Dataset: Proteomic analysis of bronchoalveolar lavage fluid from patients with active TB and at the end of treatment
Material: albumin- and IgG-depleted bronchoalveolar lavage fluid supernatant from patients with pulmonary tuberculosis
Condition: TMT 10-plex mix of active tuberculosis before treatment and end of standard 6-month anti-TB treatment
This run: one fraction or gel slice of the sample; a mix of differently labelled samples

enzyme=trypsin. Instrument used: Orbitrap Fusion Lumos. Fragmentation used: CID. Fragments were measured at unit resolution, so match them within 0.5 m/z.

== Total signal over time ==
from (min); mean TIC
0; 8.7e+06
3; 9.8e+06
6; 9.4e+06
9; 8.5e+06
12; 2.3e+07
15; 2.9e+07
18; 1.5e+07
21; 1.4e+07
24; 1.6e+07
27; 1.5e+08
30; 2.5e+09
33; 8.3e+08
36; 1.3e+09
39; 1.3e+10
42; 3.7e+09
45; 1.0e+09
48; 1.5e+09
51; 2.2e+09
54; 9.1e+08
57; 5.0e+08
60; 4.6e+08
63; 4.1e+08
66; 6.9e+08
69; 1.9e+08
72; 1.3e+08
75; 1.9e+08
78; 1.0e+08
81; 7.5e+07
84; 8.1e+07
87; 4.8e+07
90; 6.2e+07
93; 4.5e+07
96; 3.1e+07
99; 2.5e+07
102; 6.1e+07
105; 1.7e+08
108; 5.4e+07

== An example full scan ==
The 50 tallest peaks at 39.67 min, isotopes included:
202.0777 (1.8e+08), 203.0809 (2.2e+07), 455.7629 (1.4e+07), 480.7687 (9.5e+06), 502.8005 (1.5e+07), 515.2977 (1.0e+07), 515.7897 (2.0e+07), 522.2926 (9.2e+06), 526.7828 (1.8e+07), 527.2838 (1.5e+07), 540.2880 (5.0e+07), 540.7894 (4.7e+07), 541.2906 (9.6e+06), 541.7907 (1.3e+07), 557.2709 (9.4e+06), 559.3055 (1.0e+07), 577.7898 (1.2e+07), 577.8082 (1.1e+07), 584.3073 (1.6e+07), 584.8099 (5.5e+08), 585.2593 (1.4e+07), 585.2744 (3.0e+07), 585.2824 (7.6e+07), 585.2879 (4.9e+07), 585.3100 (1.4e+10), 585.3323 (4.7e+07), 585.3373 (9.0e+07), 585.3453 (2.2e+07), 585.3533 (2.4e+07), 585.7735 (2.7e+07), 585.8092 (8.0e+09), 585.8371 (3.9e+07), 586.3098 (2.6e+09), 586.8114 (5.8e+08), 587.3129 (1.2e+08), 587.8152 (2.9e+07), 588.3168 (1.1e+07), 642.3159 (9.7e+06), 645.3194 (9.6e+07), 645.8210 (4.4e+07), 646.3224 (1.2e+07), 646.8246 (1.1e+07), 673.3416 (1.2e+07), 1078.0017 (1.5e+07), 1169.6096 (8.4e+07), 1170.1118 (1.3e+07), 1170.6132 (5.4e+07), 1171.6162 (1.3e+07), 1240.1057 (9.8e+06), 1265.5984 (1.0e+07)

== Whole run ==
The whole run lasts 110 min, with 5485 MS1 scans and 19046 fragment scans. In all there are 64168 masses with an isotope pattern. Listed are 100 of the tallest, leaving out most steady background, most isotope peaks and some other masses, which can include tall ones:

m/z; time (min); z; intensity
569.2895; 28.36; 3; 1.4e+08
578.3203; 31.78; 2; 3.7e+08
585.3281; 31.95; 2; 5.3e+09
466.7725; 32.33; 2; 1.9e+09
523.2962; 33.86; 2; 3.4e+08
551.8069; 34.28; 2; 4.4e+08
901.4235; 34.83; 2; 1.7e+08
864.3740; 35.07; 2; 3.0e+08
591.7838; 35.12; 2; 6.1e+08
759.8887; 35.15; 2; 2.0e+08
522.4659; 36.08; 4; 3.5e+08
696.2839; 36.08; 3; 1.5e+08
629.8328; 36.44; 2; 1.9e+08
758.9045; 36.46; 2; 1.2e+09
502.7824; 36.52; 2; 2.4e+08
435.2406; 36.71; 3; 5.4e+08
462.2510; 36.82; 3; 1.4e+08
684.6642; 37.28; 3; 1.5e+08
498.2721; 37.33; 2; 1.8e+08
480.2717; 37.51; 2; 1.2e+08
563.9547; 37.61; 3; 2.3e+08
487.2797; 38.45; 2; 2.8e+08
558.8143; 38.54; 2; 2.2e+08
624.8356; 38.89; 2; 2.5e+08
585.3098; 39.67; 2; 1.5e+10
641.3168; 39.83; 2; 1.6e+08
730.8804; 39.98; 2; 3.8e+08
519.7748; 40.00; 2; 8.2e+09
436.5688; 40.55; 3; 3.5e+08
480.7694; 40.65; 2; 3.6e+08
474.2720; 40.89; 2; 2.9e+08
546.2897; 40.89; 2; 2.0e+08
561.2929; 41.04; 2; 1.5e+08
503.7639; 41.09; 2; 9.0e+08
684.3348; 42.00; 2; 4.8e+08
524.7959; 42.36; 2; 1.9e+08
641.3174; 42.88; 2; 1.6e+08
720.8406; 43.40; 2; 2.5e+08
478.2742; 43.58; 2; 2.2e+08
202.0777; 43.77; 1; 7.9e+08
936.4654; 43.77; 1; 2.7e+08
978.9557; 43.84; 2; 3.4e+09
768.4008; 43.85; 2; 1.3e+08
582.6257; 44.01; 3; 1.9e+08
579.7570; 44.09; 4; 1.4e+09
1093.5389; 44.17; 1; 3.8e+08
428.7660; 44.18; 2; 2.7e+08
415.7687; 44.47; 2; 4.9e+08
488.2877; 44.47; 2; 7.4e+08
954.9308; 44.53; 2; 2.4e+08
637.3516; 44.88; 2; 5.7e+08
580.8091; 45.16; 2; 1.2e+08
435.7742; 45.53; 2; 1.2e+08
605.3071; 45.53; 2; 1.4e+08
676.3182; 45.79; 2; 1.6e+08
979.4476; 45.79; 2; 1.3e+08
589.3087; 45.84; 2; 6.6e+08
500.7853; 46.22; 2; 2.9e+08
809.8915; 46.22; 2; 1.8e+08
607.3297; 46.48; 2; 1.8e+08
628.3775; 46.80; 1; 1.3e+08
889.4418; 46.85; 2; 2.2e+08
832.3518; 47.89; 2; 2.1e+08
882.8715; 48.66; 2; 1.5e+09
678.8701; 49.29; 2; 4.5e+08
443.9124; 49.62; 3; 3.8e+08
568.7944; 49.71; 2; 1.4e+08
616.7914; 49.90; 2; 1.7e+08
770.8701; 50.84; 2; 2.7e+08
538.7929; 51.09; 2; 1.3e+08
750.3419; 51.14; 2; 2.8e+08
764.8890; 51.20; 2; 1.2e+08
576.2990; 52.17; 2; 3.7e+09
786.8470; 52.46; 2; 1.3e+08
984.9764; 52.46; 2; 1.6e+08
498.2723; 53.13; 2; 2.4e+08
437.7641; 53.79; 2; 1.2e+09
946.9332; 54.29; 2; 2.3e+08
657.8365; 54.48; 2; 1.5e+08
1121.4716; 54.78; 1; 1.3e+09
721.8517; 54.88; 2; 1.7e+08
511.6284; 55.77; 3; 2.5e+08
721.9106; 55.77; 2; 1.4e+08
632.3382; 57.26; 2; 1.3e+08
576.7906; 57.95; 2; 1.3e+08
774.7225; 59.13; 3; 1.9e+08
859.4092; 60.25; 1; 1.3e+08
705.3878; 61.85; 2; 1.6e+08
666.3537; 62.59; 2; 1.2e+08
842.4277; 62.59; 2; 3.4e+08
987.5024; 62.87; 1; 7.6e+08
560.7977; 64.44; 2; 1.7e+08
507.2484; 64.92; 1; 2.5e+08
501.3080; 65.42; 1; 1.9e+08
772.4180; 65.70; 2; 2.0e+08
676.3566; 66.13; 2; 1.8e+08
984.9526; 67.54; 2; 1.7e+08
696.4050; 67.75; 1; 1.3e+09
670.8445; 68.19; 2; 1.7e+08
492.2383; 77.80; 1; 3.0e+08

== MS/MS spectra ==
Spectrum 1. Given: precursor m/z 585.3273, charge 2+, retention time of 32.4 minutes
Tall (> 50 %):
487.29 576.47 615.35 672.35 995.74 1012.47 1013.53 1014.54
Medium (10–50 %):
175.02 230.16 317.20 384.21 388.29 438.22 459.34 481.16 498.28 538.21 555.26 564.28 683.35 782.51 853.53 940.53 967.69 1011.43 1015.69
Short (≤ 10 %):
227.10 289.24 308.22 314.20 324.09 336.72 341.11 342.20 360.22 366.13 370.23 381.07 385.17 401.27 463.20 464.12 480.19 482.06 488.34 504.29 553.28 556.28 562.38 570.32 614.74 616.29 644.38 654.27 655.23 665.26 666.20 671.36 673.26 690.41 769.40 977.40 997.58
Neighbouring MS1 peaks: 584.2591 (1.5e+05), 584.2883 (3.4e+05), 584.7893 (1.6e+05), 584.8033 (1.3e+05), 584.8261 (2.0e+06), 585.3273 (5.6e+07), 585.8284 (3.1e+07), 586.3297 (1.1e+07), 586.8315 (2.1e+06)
Peak identities: 175.02 = y1 | 401.27 = y3 | 498.28 = y4 | 555.26 = y5 | 683.35 = y6 | 782.51 = y7 | 853.53 = y8 | 317.20 = b1 | 388.29 = b2 | 487.29 = b3 | 615.35 = b4 | 672.35 = b5 | 769.40 = b6 | 384.21 = y3-NH3 | 480.19 = y4-H2O | 481.16 = y4-NH3 | 538.21 = y5-NH3 | 665.26 = y6-H2O | 370.23 = b2-H2O | 289.24 = a1 | 360.22 = a2 | 459.34 = a3 | 644.38 = a5 | 576.47 = prec-H2O++ | 482.06 = y4-NH3 iso1 | 488.34 = b3 iso1 | 556.28 = y5 iso1 | 616.29 = b4 iso1 | 673.26 = b5 iso1
Assignment: (+229.16)-SAVQGPPER
Estimated probability: 99%
Also possible: nothing close
Source protein: Immunoglobulin heavy constant alpha 1 (IGHA1, P01876) (or a close relative)

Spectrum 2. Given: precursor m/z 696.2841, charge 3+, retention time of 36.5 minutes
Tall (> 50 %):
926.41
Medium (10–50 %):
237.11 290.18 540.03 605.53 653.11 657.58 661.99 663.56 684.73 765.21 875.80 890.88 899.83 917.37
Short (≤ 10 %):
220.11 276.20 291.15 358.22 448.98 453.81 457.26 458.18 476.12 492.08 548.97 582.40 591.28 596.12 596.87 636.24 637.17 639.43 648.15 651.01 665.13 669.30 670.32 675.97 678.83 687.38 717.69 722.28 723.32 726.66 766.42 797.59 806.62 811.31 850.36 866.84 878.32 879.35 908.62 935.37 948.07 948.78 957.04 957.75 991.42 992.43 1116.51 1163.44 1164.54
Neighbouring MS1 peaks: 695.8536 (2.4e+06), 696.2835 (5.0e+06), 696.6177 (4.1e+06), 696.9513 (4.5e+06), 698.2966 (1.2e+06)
Peak identities: 290.18 = y2 | 476.12 = y4 | 636.24 = y5 | 765.21 = y6 | 878.32 = y7 | 991.42 = y8 | 1163.44 = y10 | 582.40 = y10++ | 651.01 = y11++ | 875.80 = y14++ | 663.56 = y16+++ | 237.11 = b2 | 548.97 = b9++ | 605.53 = b10++ | 661.99 = b11++ | 899.83 = b15++ | 957.04 = b16++ | 657.58 = y16-H2O+++ or y16-NH3+++ | 637.17 = y5 iso1 | 879.35 = y7 iso1 | 992.43 = y8 iso1
Assignment: VHTEC(+57.02)C(+57.02)HGDLLEC(+57.02)ADDR
Estimated probability: 99%
Also possible: nothing close
Source protein: Albumin (ALB, P02768)

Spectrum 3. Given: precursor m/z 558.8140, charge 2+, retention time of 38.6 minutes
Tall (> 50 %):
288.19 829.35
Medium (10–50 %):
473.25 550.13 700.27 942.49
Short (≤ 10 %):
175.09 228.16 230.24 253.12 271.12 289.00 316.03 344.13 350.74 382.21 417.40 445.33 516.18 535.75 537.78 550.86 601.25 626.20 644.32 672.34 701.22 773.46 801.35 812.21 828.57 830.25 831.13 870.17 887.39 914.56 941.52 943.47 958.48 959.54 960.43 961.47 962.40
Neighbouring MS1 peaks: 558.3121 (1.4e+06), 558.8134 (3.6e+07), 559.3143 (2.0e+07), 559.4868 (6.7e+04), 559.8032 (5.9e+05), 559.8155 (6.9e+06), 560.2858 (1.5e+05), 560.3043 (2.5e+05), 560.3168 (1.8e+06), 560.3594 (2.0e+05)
Peak identities: 175.09 = y1 | 288.19 = y2 | 644.32 = y5 | 773.46 = y6 | 344.13 = b1 | 473.25 = b2 | 601.25 = b3 | 700.27 = b4 | 829.35 = b5 | 942.49 = b6 | 271.12 = y2-NH3 | 672.34 = a4 | 801.35 = a5 | 701.22 = b4 iso1 | 830.25 = b5 iso1 | 943.47 = b6 iso1
Assignment: (+229.16)-NEQVEIR
Estimated probability: 99%
Also possible: nothing close
Source protein: Complement C3 (C3, P01024)

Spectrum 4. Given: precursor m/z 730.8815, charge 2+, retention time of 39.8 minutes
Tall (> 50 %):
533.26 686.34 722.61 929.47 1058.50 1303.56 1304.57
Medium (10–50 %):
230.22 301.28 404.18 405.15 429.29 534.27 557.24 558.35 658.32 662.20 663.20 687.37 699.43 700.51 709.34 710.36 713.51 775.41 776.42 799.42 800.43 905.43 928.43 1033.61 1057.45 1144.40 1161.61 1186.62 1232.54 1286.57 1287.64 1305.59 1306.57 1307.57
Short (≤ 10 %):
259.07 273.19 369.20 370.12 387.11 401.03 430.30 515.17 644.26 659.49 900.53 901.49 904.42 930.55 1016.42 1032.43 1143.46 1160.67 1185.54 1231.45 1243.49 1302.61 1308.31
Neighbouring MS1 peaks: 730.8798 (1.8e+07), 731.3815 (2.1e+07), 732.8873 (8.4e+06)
Peak identities: 404.18 = y3 | 533.26 = y4 | 662.20 = y5 | 775.41 = y6 | 904.42 = y7 | 1032.43 = y8 | 1160.67 = y9 | 301.28 = b1 | 429.29 = b2 | 557.24 = b3 | 686.34 = b4 | 799.42 = b5 | 928.43 = b6 | 1057.45 = b7 | 1185.54 = b8 | 1286.57 = b9 | 259.07 = y2-NH3 | 387.11 = y3-NH3 | 515.17 = y4-H2O | 644.26 = y5-H2O | 1143.46 = y9-NH3 | 273.19 = a1 | 658.32 = a4 | 900.53 = a6 | 430.30 = b2 iso1
Assignment: (+229.16)-AQQELEEQTR
Estimated probability: 99%
Also possible: nothing close
Source protein: Moesin (MSN, P26038)

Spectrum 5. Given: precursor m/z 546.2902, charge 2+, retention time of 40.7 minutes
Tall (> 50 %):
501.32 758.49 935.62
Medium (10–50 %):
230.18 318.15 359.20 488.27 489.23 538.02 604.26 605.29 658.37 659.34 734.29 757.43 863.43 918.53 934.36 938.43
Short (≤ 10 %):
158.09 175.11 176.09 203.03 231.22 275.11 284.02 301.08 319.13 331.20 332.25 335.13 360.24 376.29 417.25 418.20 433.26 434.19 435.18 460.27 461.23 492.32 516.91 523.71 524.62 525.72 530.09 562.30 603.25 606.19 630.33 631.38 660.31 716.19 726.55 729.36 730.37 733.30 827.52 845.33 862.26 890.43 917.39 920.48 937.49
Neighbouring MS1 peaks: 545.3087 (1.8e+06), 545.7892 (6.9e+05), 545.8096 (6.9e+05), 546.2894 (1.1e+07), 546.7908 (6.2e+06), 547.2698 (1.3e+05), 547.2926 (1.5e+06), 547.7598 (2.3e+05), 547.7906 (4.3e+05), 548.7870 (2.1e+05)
Peak identities: 175.11 = y1 | 335.13 = y2 | 434.19 = y3 | 604.26 = y5 | 733.30 = y6 | 359.20 = b1 | 488.27 = b2 | 658.37 = b4 | 757.43 = b5 | 917.39 = b6 | 158.09 = y1-NH3 | 318.15 = y2-NH3 | 417.25 = y3-NH3 | 331.20 = a1 | 460.27 = a2 | 630.33 = a4
Assignment: (+229.16)-EEGLVC(+57.02)R
Estimated probability: 95%
Also possible: nothing close
Source protein: Mucin-5AC (MUC5AC, P98088)

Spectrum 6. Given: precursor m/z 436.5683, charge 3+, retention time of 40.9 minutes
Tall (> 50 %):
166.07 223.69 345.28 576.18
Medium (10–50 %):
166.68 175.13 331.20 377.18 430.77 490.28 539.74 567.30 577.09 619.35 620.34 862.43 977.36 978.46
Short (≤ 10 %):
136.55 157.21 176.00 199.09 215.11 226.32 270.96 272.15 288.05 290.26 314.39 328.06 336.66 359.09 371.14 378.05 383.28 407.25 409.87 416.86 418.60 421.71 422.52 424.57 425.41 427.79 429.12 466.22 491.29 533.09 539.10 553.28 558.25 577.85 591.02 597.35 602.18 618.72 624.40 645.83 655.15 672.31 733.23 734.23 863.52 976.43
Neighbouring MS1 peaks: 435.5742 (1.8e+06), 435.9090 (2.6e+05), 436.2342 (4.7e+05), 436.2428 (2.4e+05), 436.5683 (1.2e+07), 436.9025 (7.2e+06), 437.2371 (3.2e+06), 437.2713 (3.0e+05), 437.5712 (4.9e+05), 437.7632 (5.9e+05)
Peak identities: 175.13 = y1 | 331.20 = y2 | 166.07 = y2++ | 223.69 = y3++ | 345.28 = y5++ | 409.87 = y6++ | 466.22 = y7++ | 377.18 = b1 | 490.28 = b2 | 619.35 = b3 | 862.43 = b5 | 977.36 = b6 | 567.30 = b7++ | 672.31 = y5-NH3 | 336.66 = y5-NH3++ or y5-H2O++ | 430.77 = prec-H2O+++ | 378.05 = b1 iso1 | 491.29 = b2 iso1 | 620.34 = b3 iso1 | 863.52 = b5 iso1 | 978.46 = b6 iso1
Assignment: (+229.16)-FLENEDRR
Estimated probability: 99%
Also possible: nothing close
Source protein: Alpha-1-antitrypsin (SERPINA1, P01009)

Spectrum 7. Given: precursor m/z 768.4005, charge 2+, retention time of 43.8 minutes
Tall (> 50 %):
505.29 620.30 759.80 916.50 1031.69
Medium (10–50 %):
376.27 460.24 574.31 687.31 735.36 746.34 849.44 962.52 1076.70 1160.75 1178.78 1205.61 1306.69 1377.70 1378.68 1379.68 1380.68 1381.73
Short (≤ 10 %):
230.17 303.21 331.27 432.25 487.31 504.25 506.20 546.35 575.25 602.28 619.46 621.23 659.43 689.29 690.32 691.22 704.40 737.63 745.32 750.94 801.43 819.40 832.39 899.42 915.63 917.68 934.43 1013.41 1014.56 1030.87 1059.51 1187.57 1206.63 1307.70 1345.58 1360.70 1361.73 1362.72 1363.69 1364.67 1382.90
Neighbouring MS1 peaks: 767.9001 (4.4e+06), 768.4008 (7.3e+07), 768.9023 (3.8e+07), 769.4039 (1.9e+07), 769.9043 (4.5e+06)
Peak identities: 376.27 = y1 | 505.29 = y2 | 620.30 = y3 | 735.36 = y4 | 849.44 = y5 | 962.52 = y6 | 1076.70 = y7 | 1205.61 = y8 | 331.27 = b1 | 460.24 = b2 | 574.31 = b3 | 687.31 = b4 | 801.43 = b5 | 916.50 = b6 | 1031.69 = b7 | 487.31 = y2-H2O | 602.28 = y3-H2O | 832.39 = y5-NH3 | 1059.51 = y7-NH3 | 1187.57 = y8-H2O | 899.42 = b6-NH3 | 1013.41 = b7-H2O | 1014.56 = b7-NH3 | 303.21 = a1 | 432.25 = a2 | 546.35 = a3 | 659.43 = a4 | 759.80 = prec-H2O++ | 506.20 = y2 iso1 | 575.25 = b3 iso1 | 621.23 = y3 iso1 | 917.68 = b6 iso1 | 1206.63 = y8 iso1
Assignment: (+229.16)-TENLNDDEK(+229.16)
Estimated probability: 99%
Also possible: nothing close
Source protein: Plastin-2 (LCP1, P13796)

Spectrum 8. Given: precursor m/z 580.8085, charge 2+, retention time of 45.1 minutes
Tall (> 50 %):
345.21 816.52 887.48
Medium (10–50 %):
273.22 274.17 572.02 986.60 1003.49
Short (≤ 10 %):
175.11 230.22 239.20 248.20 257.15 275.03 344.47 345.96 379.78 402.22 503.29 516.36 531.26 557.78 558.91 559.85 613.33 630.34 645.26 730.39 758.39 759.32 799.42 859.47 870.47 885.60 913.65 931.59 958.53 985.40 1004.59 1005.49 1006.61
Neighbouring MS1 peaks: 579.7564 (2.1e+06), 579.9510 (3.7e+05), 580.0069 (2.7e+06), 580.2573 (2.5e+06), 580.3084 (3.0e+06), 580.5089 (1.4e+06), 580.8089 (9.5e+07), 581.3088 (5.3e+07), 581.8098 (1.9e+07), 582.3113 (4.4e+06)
Peak identities: 175.11 = y1 | 274.17 = y2 | 630.34 = y5 | 816.52 = y7 | 345.21 = b1 | 402.22 = b2 | 531.26 = b3 | 645.26 = b4 | 758.39 = b5 | 887.48 = b6 | 986.60 = b7 | 257.15 = y2-NH3 | 503.29 = a3 | 730.39 = a5 | 859.47 = a6 | 572.02 = prec-H2O++
Assignment: (+229.16)-N(+0.98)GENLEVR
Estimated probability: 99%
Also possible: nothing close
Source protein: Transcobalamin-1 (TCN1, P20061)

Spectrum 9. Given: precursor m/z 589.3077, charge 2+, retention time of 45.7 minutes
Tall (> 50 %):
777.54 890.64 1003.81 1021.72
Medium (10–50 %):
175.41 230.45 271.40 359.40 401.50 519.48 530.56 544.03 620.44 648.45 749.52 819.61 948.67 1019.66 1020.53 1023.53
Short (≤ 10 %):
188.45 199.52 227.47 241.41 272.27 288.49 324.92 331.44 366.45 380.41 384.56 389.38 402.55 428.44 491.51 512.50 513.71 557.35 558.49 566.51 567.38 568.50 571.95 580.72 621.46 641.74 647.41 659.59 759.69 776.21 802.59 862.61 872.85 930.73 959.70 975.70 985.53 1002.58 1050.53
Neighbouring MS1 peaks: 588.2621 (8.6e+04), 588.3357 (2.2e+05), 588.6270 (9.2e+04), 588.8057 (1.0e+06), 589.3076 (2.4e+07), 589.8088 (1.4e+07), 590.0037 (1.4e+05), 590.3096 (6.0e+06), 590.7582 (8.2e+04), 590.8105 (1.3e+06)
Peak identities: 175.41 = y1 | 288.49 = y2 | 401.50 = y3 | 530.56 = y4 | 659.59 = y5 | 819.61 = y6 | 359.40 = b1 | 519.48 = b2 | 648.45 = b3 | 777.54 = b4 | 890.64 = b5 | 1003.81 = b6 | 271.40 = y2-NH3 | 384.56 = y3-NH3 | 512.50 = y4-H2O | 802.59 = y6-NH3 | 331.44 = a1 | 491.51 = a2 | 620.44 = a3 | 749.52 = a4 | 862.61 = a5 | 975.70 = a6 | 580.72 = prec-H2O++ | 402.55 = y3 iso1
Assignment: (+229.16)-EC(+57.02)EEIIR
Estimated probability: 99%
Also possible: nothing close
Source protein: Fibrinogen beta chain (FGB, P02675)

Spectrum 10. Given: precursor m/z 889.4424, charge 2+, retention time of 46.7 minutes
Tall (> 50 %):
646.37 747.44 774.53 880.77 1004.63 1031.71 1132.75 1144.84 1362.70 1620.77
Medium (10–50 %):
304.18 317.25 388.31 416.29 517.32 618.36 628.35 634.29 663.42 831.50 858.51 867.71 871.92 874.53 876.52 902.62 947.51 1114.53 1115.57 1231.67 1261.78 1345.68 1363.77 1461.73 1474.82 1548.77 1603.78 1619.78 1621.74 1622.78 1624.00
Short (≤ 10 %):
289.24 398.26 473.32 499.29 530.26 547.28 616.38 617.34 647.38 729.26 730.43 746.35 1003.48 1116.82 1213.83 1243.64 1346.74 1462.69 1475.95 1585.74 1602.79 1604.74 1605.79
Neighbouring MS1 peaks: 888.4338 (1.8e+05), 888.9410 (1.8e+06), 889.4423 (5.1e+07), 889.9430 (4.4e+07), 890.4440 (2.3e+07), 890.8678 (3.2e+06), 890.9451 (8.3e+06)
Peak identities: 304.18 = y2 | 547.28 = y4 | 634.29 = y5 | 747.44 = y6 | 876.52 = y7 | 947.51 = y8 | 1004.63 = y9 | 1132.75 = y10 | 1261.78 = y11 | 1362.70 = y12 | 1461.73 = y13 | 317.25 = b1 | 416.29 = b2 | 517.32 = b3 | 646.37 = b4 | 774.53 = b5 | 831.50 = b6 | 902.62 = b7 | 1031.71 = b8 | 1144.84 = b9 | 1231.67 = b10 | 1345.68 = b11 | 1474.82 = b12 | 1603.78 = b13 | 530.26 = y4-NH3 | 616.38 = y5-H2O | 729.26 = y6-H2O | 858.51 = y7-H2O | 1114.53 = y10-H2O | 1243.64 = y11-H2O | 398.26 = b2-H2O | 499.29 = b3-H2O | 628.35 = b4-H2O | 1213.83 = b10-H2O | 1585.74 = b13-H2O | 289.24 = a1 | 388.31 = a2 | 618.36 = a4 | 746.35 = a5 | 874.53 = a7 | 1003.48 = a8 | 880.77 = prec-H2O++ | 647.38 = b4 iso1 | 1346.74 = b11 iso1 | 1363.77 = y12 iso1 | 1462.69 = y13 iso1 | 1475.95 = b12 iso1 | 1604.74 = b13 iso1
Assignment: (+229.16)-SVTEQGAELSNEER
Estimated probability: 99%
Also possible: nothing close
Source protein: 14-3-3 protein zeta/delta (YWHAZ, P63104)

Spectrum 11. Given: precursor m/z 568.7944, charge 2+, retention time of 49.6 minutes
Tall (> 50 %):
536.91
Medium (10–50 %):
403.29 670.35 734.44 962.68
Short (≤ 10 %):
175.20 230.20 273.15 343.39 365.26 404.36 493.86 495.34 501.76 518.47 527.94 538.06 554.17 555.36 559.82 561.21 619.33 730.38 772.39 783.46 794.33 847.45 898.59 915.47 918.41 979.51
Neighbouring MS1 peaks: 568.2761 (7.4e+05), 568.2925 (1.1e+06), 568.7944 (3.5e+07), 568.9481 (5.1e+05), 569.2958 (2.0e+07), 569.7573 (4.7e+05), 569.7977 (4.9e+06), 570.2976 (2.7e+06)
Peak identities: 175.20 = y1 | 403.29 = y3 | 518.47 = y4 | 734.44 = b4 | 962.68 = b6 | 559.82 = prec-H2O++ | 404.36 = y3 iso1
Assignment: (+229.16)-LM(+15.99)EDLDR
Estimated probability: 99%
Also possible: nothing close
Source protein: Protein S100-A6 (S100A6, P06703)

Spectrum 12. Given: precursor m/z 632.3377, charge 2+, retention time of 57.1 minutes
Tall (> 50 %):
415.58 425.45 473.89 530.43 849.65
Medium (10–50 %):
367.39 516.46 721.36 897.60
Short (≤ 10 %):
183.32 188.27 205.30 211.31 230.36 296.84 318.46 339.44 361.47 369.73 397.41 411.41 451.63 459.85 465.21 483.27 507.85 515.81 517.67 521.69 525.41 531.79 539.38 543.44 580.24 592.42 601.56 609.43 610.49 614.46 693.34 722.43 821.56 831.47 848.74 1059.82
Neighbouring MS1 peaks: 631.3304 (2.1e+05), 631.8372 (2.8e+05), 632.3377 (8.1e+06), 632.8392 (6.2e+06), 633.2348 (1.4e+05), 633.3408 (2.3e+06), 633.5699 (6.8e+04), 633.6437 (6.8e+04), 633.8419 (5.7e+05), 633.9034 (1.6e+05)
Peak identities: 318.46 = y2 | 415.58 = y3 | 543.44 = y4 | 897.60 = y7 | 367.39 = b1 | 592.42 = b3 | 721.36 = b4 | 361.47 = b4++ | 849.65 = b5 | 425.45 = b5++ | 473.89 = b6++ | 1059.82 = b7 | 530.43 = b7++ | 525.41 = y4-H2O | 339.44 = a1 | 722.43 = b4 iso1
Assignment: (+229.16)-HPQEQPLW
Estimated probability: 99%
Also possible: nothing close
Source protein: Proline-rich protein 4 (PRR4, Q16378)

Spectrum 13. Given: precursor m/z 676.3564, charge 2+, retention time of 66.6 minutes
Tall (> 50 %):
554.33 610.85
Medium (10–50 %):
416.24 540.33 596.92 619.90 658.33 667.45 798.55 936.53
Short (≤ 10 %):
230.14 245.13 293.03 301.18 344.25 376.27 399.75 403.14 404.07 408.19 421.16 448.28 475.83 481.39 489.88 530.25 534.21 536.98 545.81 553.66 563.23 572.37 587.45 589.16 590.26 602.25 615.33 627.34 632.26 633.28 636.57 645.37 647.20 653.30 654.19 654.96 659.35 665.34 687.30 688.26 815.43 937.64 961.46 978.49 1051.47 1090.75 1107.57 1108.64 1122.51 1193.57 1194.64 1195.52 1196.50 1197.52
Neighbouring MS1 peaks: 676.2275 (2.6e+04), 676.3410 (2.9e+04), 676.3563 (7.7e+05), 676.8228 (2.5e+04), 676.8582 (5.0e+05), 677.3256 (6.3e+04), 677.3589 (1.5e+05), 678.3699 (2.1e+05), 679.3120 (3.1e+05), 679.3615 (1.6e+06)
Peak identities: 245.13 = y2 | 665.34 = y5 | 936.53 = y7 | 301.18 = b1 | 416.24 = b2 | 572.37 = b3 | 687.30 = b4 | 344.25 = b4++ | 815.43 = b5 | 978.49 = b6 | 1107.57 = b7 | 610.85 = b8++ | 798.55 = b5-NH3 | 961.46 = b6-NH3 | 554.33 = b3-H2O or b7++ | 667.45 = prec-H2O++ | 688.26 = b4 iso1 | 937.64 = y7 iso1 | 1108.64 = b7 iso1
Assignment: (+229.16)-ADRDQYELL
Estimated probability: 99%
Also possible: nothing close
Source protein: Serotransferrin (TF, P02787)

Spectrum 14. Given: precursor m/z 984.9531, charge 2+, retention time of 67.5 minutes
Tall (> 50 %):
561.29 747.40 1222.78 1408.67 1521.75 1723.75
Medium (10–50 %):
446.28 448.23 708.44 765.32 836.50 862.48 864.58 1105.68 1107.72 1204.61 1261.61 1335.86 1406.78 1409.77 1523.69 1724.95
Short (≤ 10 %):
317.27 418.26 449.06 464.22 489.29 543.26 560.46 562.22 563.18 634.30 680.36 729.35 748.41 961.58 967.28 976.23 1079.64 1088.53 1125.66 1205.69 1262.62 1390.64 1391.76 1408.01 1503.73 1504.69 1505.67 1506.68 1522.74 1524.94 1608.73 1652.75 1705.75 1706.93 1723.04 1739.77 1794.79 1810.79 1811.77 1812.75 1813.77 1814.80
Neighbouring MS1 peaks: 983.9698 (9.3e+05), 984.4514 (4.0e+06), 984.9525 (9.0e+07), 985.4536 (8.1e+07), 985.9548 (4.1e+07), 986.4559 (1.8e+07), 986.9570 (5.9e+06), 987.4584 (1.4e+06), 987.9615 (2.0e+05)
Peak identities: 448.23 = y4 | 563.18 = y5 | 634.30 = y6 | 747.40 = y7 | 862.48 = y8 | 1105.68 = y10 | 1204.61 = y11 | 1261.61 = y12 | 1408.67 = y13 | 1523.69 = y14 | 1652.75 = y15 | 317.27 = b1 | 446.28 = b2 | 561.29 = b3 | 708.44 = b4 | 765.32 = b5 | 864.58 = b6 | 1107.72 = b8 | 1222.78 = b9 | 1335.86 = b10 | 1406.78 = b11 | 1521.75 = b12 | 1608.73 = b13 | 1723.75 = b14 | 1794.79 = b15 | 729.35 = y7-H2O | 1088.53 = y10-NH3 | 1390.64 = y13-H2O | 1391.76 = y13-NH3 | 543.26 = b3-H2O | 961.58 = b7-NH3 | 1503.73 = b12-H2O | 1705.75 = b14-H2O | 418.26 = a2 | 680.36 = a4 | 836.50 = a6 | 1079.64 = a8 | 976.23 = prec-H2O++ | 449.06 = y4 iso1 | 562.22 = b3 iso1 | 1262.62 = y12 iso1 | 1409.77 = y13 iso1 | 1522.74 = b12 iso1 | 1706.93 = b14-H2O iso1 | 1724.95 = b14 iso1
Assignment: (+229.16)-SEDFGVNEDLADSDAR
Estimated probability: 99%
Also possible: nothing close
Source protein: Annexin A1 (ANXA1, P04083)

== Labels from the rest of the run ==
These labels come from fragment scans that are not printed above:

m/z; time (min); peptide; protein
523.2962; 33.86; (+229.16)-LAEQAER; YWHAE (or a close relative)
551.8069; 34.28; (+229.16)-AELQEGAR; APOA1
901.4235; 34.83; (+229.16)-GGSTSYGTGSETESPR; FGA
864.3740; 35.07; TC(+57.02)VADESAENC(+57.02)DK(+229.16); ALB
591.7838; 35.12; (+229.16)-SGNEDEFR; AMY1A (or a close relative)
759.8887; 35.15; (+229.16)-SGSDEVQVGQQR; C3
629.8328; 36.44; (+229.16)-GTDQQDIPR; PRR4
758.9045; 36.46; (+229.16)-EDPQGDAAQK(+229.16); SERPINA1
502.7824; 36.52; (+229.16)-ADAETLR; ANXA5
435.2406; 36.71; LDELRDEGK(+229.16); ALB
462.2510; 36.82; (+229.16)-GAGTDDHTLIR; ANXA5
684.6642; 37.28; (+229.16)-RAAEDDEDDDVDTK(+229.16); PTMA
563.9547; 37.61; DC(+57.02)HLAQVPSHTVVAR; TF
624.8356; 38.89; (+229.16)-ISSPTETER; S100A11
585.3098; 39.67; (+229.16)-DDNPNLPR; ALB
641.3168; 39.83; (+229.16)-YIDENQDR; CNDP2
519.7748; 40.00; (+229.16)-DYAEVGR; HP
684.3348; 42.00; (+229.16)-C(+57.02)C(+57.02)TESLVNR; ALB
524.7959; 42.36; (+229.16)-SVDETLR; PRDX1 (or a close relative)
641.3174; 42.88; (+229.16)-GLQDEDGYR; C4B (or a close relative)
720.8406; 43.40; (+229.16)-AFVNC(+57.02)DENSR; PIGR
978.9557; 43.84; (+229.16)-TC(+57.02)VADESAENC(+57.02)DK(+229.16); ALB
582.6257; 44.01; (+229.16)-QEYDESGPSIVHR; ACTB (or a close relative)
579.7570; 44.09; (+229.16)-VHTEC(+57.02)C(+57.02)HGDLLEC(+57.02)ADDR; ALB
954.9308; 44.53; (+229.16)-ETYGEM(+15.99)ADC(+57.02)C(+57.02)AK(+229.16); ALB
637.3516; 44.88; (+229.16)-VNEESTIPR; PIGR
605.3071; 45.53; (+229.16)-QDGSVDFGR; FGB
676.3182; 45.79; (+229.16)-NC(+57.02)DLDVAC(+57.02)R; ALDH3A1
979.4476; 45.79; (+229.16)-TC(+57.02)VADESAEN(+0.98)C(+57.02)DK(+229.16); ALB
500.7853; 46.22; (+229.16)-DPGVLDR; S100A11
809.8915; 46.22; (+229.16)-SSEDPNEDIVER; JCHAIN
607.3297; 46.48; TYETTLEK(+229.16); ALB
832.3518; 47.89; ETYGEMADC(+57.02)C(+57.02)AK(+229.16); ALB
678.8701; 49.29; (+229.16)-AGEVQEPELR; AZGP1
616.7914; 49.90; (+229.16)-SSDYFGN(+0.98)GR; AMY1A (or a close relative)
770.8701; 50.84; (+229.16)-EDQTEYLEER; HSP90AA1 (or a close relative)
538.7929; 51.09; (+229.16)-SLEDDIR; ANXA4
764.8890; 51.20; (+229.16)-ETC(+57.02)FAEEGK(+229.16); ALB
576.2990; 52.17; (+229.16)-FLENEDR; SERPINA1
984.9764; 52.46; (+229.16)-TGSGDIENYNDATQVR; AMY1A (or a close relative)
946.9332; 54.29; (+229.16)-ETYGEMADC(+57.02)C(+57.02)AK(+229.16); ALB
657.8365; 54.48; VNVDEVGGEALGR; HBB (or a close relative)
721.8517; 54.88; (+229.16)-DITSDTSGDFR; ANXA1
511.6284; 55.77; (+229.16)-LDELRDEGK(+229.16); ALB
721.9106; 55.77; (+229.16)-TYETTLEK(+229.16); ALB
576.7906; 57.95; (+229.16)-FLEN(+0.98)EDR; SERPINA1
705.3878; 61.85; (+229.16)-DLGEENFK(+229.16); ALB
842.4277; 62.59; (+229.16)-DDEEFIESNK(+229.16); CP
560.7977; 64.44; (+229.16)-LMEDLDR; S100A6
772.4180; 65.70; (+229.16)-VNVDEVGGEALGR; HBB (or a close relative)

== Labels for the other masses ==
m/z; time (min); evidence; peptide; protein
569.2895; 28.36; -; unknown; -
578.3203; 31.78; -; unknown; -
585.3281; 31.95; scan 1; (+229.16)-SAVQGPPER; IGHA1 (or a close relative)
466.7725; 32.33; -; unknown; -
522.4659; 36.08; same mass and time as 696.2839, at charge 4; VHTEC(+57.02)C(+57.02)HGDLLEC(+57.02)ADDR; ALB
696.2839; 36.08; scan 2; VHTEC(+57.02)C(+57.02)HGDLLEC(+57.02)ADDR; ALB
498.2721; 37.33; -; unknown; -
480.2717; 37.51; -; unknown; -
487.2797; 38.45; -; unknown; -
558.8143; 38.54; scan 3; (+229.16)-NEQVEIR; C3
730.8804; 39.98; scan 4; (+229.16)-AQQELEEQTR; MSN
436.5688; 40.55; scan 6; (+229.16)-FLENEDRR; SERPINA1
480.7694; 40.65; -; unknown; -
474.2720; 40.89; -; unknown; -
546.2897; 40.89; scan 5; (+229.16)-EEGLVC(+57.02)R; MUC5AC
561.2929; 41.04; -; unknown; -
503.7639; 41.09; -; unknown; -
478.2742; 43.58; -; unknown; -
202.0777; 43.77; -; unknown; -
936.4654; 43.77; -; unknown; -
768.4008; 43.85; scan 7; (+229.16)-TENLNDDEK(+229.16); LCP1
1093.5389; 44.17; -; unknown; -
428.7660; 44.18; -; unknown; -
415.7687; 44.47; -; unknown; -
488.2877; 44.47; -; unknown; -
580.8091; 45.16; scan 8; (+229.16)-N(+0.98)GENLEVR; TCN1
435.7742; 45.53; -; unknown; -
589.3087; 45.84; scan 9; (+229.16)-EC(+57.02)EEIIR; FGB
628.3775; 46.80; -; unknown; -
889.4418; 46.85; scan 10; (+229.16)-SVTEQGAELSNEER; YWHAZ
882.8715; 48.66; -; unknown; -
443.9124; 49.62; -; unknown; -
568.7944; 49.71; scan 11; (+229.16)-LM(+15.99)EDLDR; S100A6
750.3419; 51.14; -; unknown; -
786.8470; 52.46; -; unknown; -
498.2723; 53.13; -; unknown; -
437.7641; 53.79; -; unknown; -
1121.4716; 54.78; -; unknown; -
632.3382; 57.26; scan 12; (+229.16)-HPQEQPLW; PRR4
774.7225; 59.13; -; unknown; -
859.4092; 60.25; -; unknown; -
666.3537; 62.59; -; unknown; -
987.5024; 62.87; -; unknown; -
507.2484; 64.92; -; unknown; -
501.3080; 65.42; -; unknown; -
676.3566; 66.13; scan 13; (+229.16)-ADRDQYELL; TF
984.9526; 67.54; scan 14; (+229.16)-SEDFGVNEDLADSDAR; ANXA1
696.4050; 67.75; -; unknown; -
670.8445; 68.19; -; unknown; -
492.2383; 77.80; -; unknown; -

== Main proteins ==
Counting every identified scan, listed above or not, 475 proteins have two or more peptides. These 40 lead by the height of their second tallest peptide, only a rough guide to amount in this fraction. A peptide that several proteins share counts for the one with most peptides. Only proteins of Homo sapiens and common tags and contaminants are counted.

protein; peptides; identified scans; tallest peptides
Albumin (ALB, P02768); 82; 252; 1.5e+10 3.4e+09 1.4e+09
Alpha-1-antitrypsin (SERPINA1, P01009); 28; 56; 3.7e+09 1.2e+09 3.5e+08
Polymeric immunoglobulin receptor (PIGR, P01833); 24; 36; 5.7e+08 2.5e+08 5.1e+07
Protein S100-A11 (S100A11, P31949); 2; 3; 2.9e+08 2.5e+08
Complement C3 (C3, P01024); 34; 51; 2.2e+08 2.0e+08 1.0e+08
Actin, cytoplasmic 1 (ACTB, P60709); 14; 21; 6.5e+08 1.9e+08 1.0e+08
Serotransferrin (TF, P02787); 39; 89; 2.3e+08 1.8e+08 8.7e+07
Alpha-amylase 1A (AMY1A, P0DUB6); 16; 32; 6.1e+08 1.7e+08 1.6e+08
Annexin A1 (ANXA1, P04083); 8; 20; 1.7e+08 1.7e+08 1.1e+08
Protein S100-A6 (S100A6, P06703); 4; 10; 2.5e+08 1.7e+08 2.0e+06
Fibrinogen beta chain (FGB, P02675); 15; 32; 6.6e+08 1.4e+08 6.5e+07
Annexin A5 (ANXA5, P08758); 13; 16; 2.4e+08 1.4e+08 3.2e+07
Plastin-2 (LCP1, P13796); 17; 40; 4.7e+08 1.3e+08 1.1e+08
Ceruloplasmin (CP, P00450); 32; 51; 3.4e+08 1.2e+08 7.5e+07
Ezrin (EZR, P15311); 10; 11; 1.1e+08 1.1e+08 3.7e+07
Proline-rich protein 4 (PRR4, Q16378); 3; 7; 1.3e+08 9.7e+07 3.8e+06
Immunoglobulin heavy constant alpha 1 (IGHA1, P01876); 20; 38; 5.3e+09 8.8e+07 7.7e+07
Heat shock protein HSP 90-alpha (HSP90AA1, P07900); 16; 29; 2.7e+08 8.6e+07 2.7e+07
Galectin-3-binding protein (LGALS3BP, Q08380); 8; 14; 1.1e+08 8.4e+07 7.7e+06
Alpha-2-macroglobulin (A2M, P01023); 28; 43; 8.4e+07 8.1e+07 3.5e+07
Alpha-1-antichymotrypsin (SERPINA3, P01011); 14; 20; 1.0e+08 7.9e+07 2.0e+07
Peroxiredoxin-1 (PRDX1, Q06830); 2; 5; 1.9e+08 7.9e+07
Prothymosin alpha (PTMA, P06454); 6; 15; 1.5e+08 7.7e+07 3.3e+07
Protein-glutamine gamma-glutamyltransferase 2 (TGM2, P21980); 12; 21; 9.4e+07 6.9e+07 1.5e+07
Isoform 2 of Tropomyosin alpha-3 chain (TPM3, P06753-2); 14; 21; 6.8e+07 6.1e+07 5.4e+07
Hemoglobin subunit beta (HBB, P68871); 9; 31; 2.0e+08 5.7e+07 1.3e+07
Aldehyde dehydrogenase, dimeric NADP-preferring (ALDH3A1, P30838); 6; 11; 1.6e+08 5.5e+07 1.9e+07
Calcyphosin (CAPS, Q13938); 7; 14; 7.9e+07 4.9e+07 2.3e+07
Alpha-1-acid glycoprotein 1 (ORM1, P02763); 9; 30; 1.1e+08 4.3e+07 1.4e+07
Mucin-5AC (MUC5AC, P98088); 19; 24; 2.0e+08 4.3e+07 1.3e+07
Scavenger receptor cysteine-rich domain-containing protein DMBT1 (DMBT1, Q9UGM3); 8; 13; 5.4e+07 4.1e+07 5.0e+06
Fibrinogen alpha chain (FGA, P02671); 21; 26; 1.7e+08 3.9e+07 2.7e+07
Keratin, type II cytoskeletal 1 (KRT1, P04264), a common contaminant; 7; 14; 5.9e+07 3.9e+07 2.0e+07
Fibrinogen gamma chain (FGG, P02679); 6; 13; 9.3e+07 3.4e+07 3.4e+07
Leukotriene A-4 hydrolase (LTA4H, P09960); 7; 8; 5.3e+07 3.2e+07 1.6e+07
Peroxiredoxin-2 (PRDX2, P32119); 2; 2; 5.8e+07 3.0e+07
Mucin-5B (MUC5B, Q9HC84); 37; 56; 9.9e+07 2.9e+07 2.5e+07
Zinc-alpha-2-glycoprotein (AZGP1, P25311); 8; 12; 4.5e+08 2.9e+07 3.9e+06
Lysozyme C (LYZ, P61626); 6; 12; 3.7e+07 2.9e+07 6.8e+06
Moesin (MSN, P26038); 22; 36; 3.8e+08 2.7e+07 1.4e+07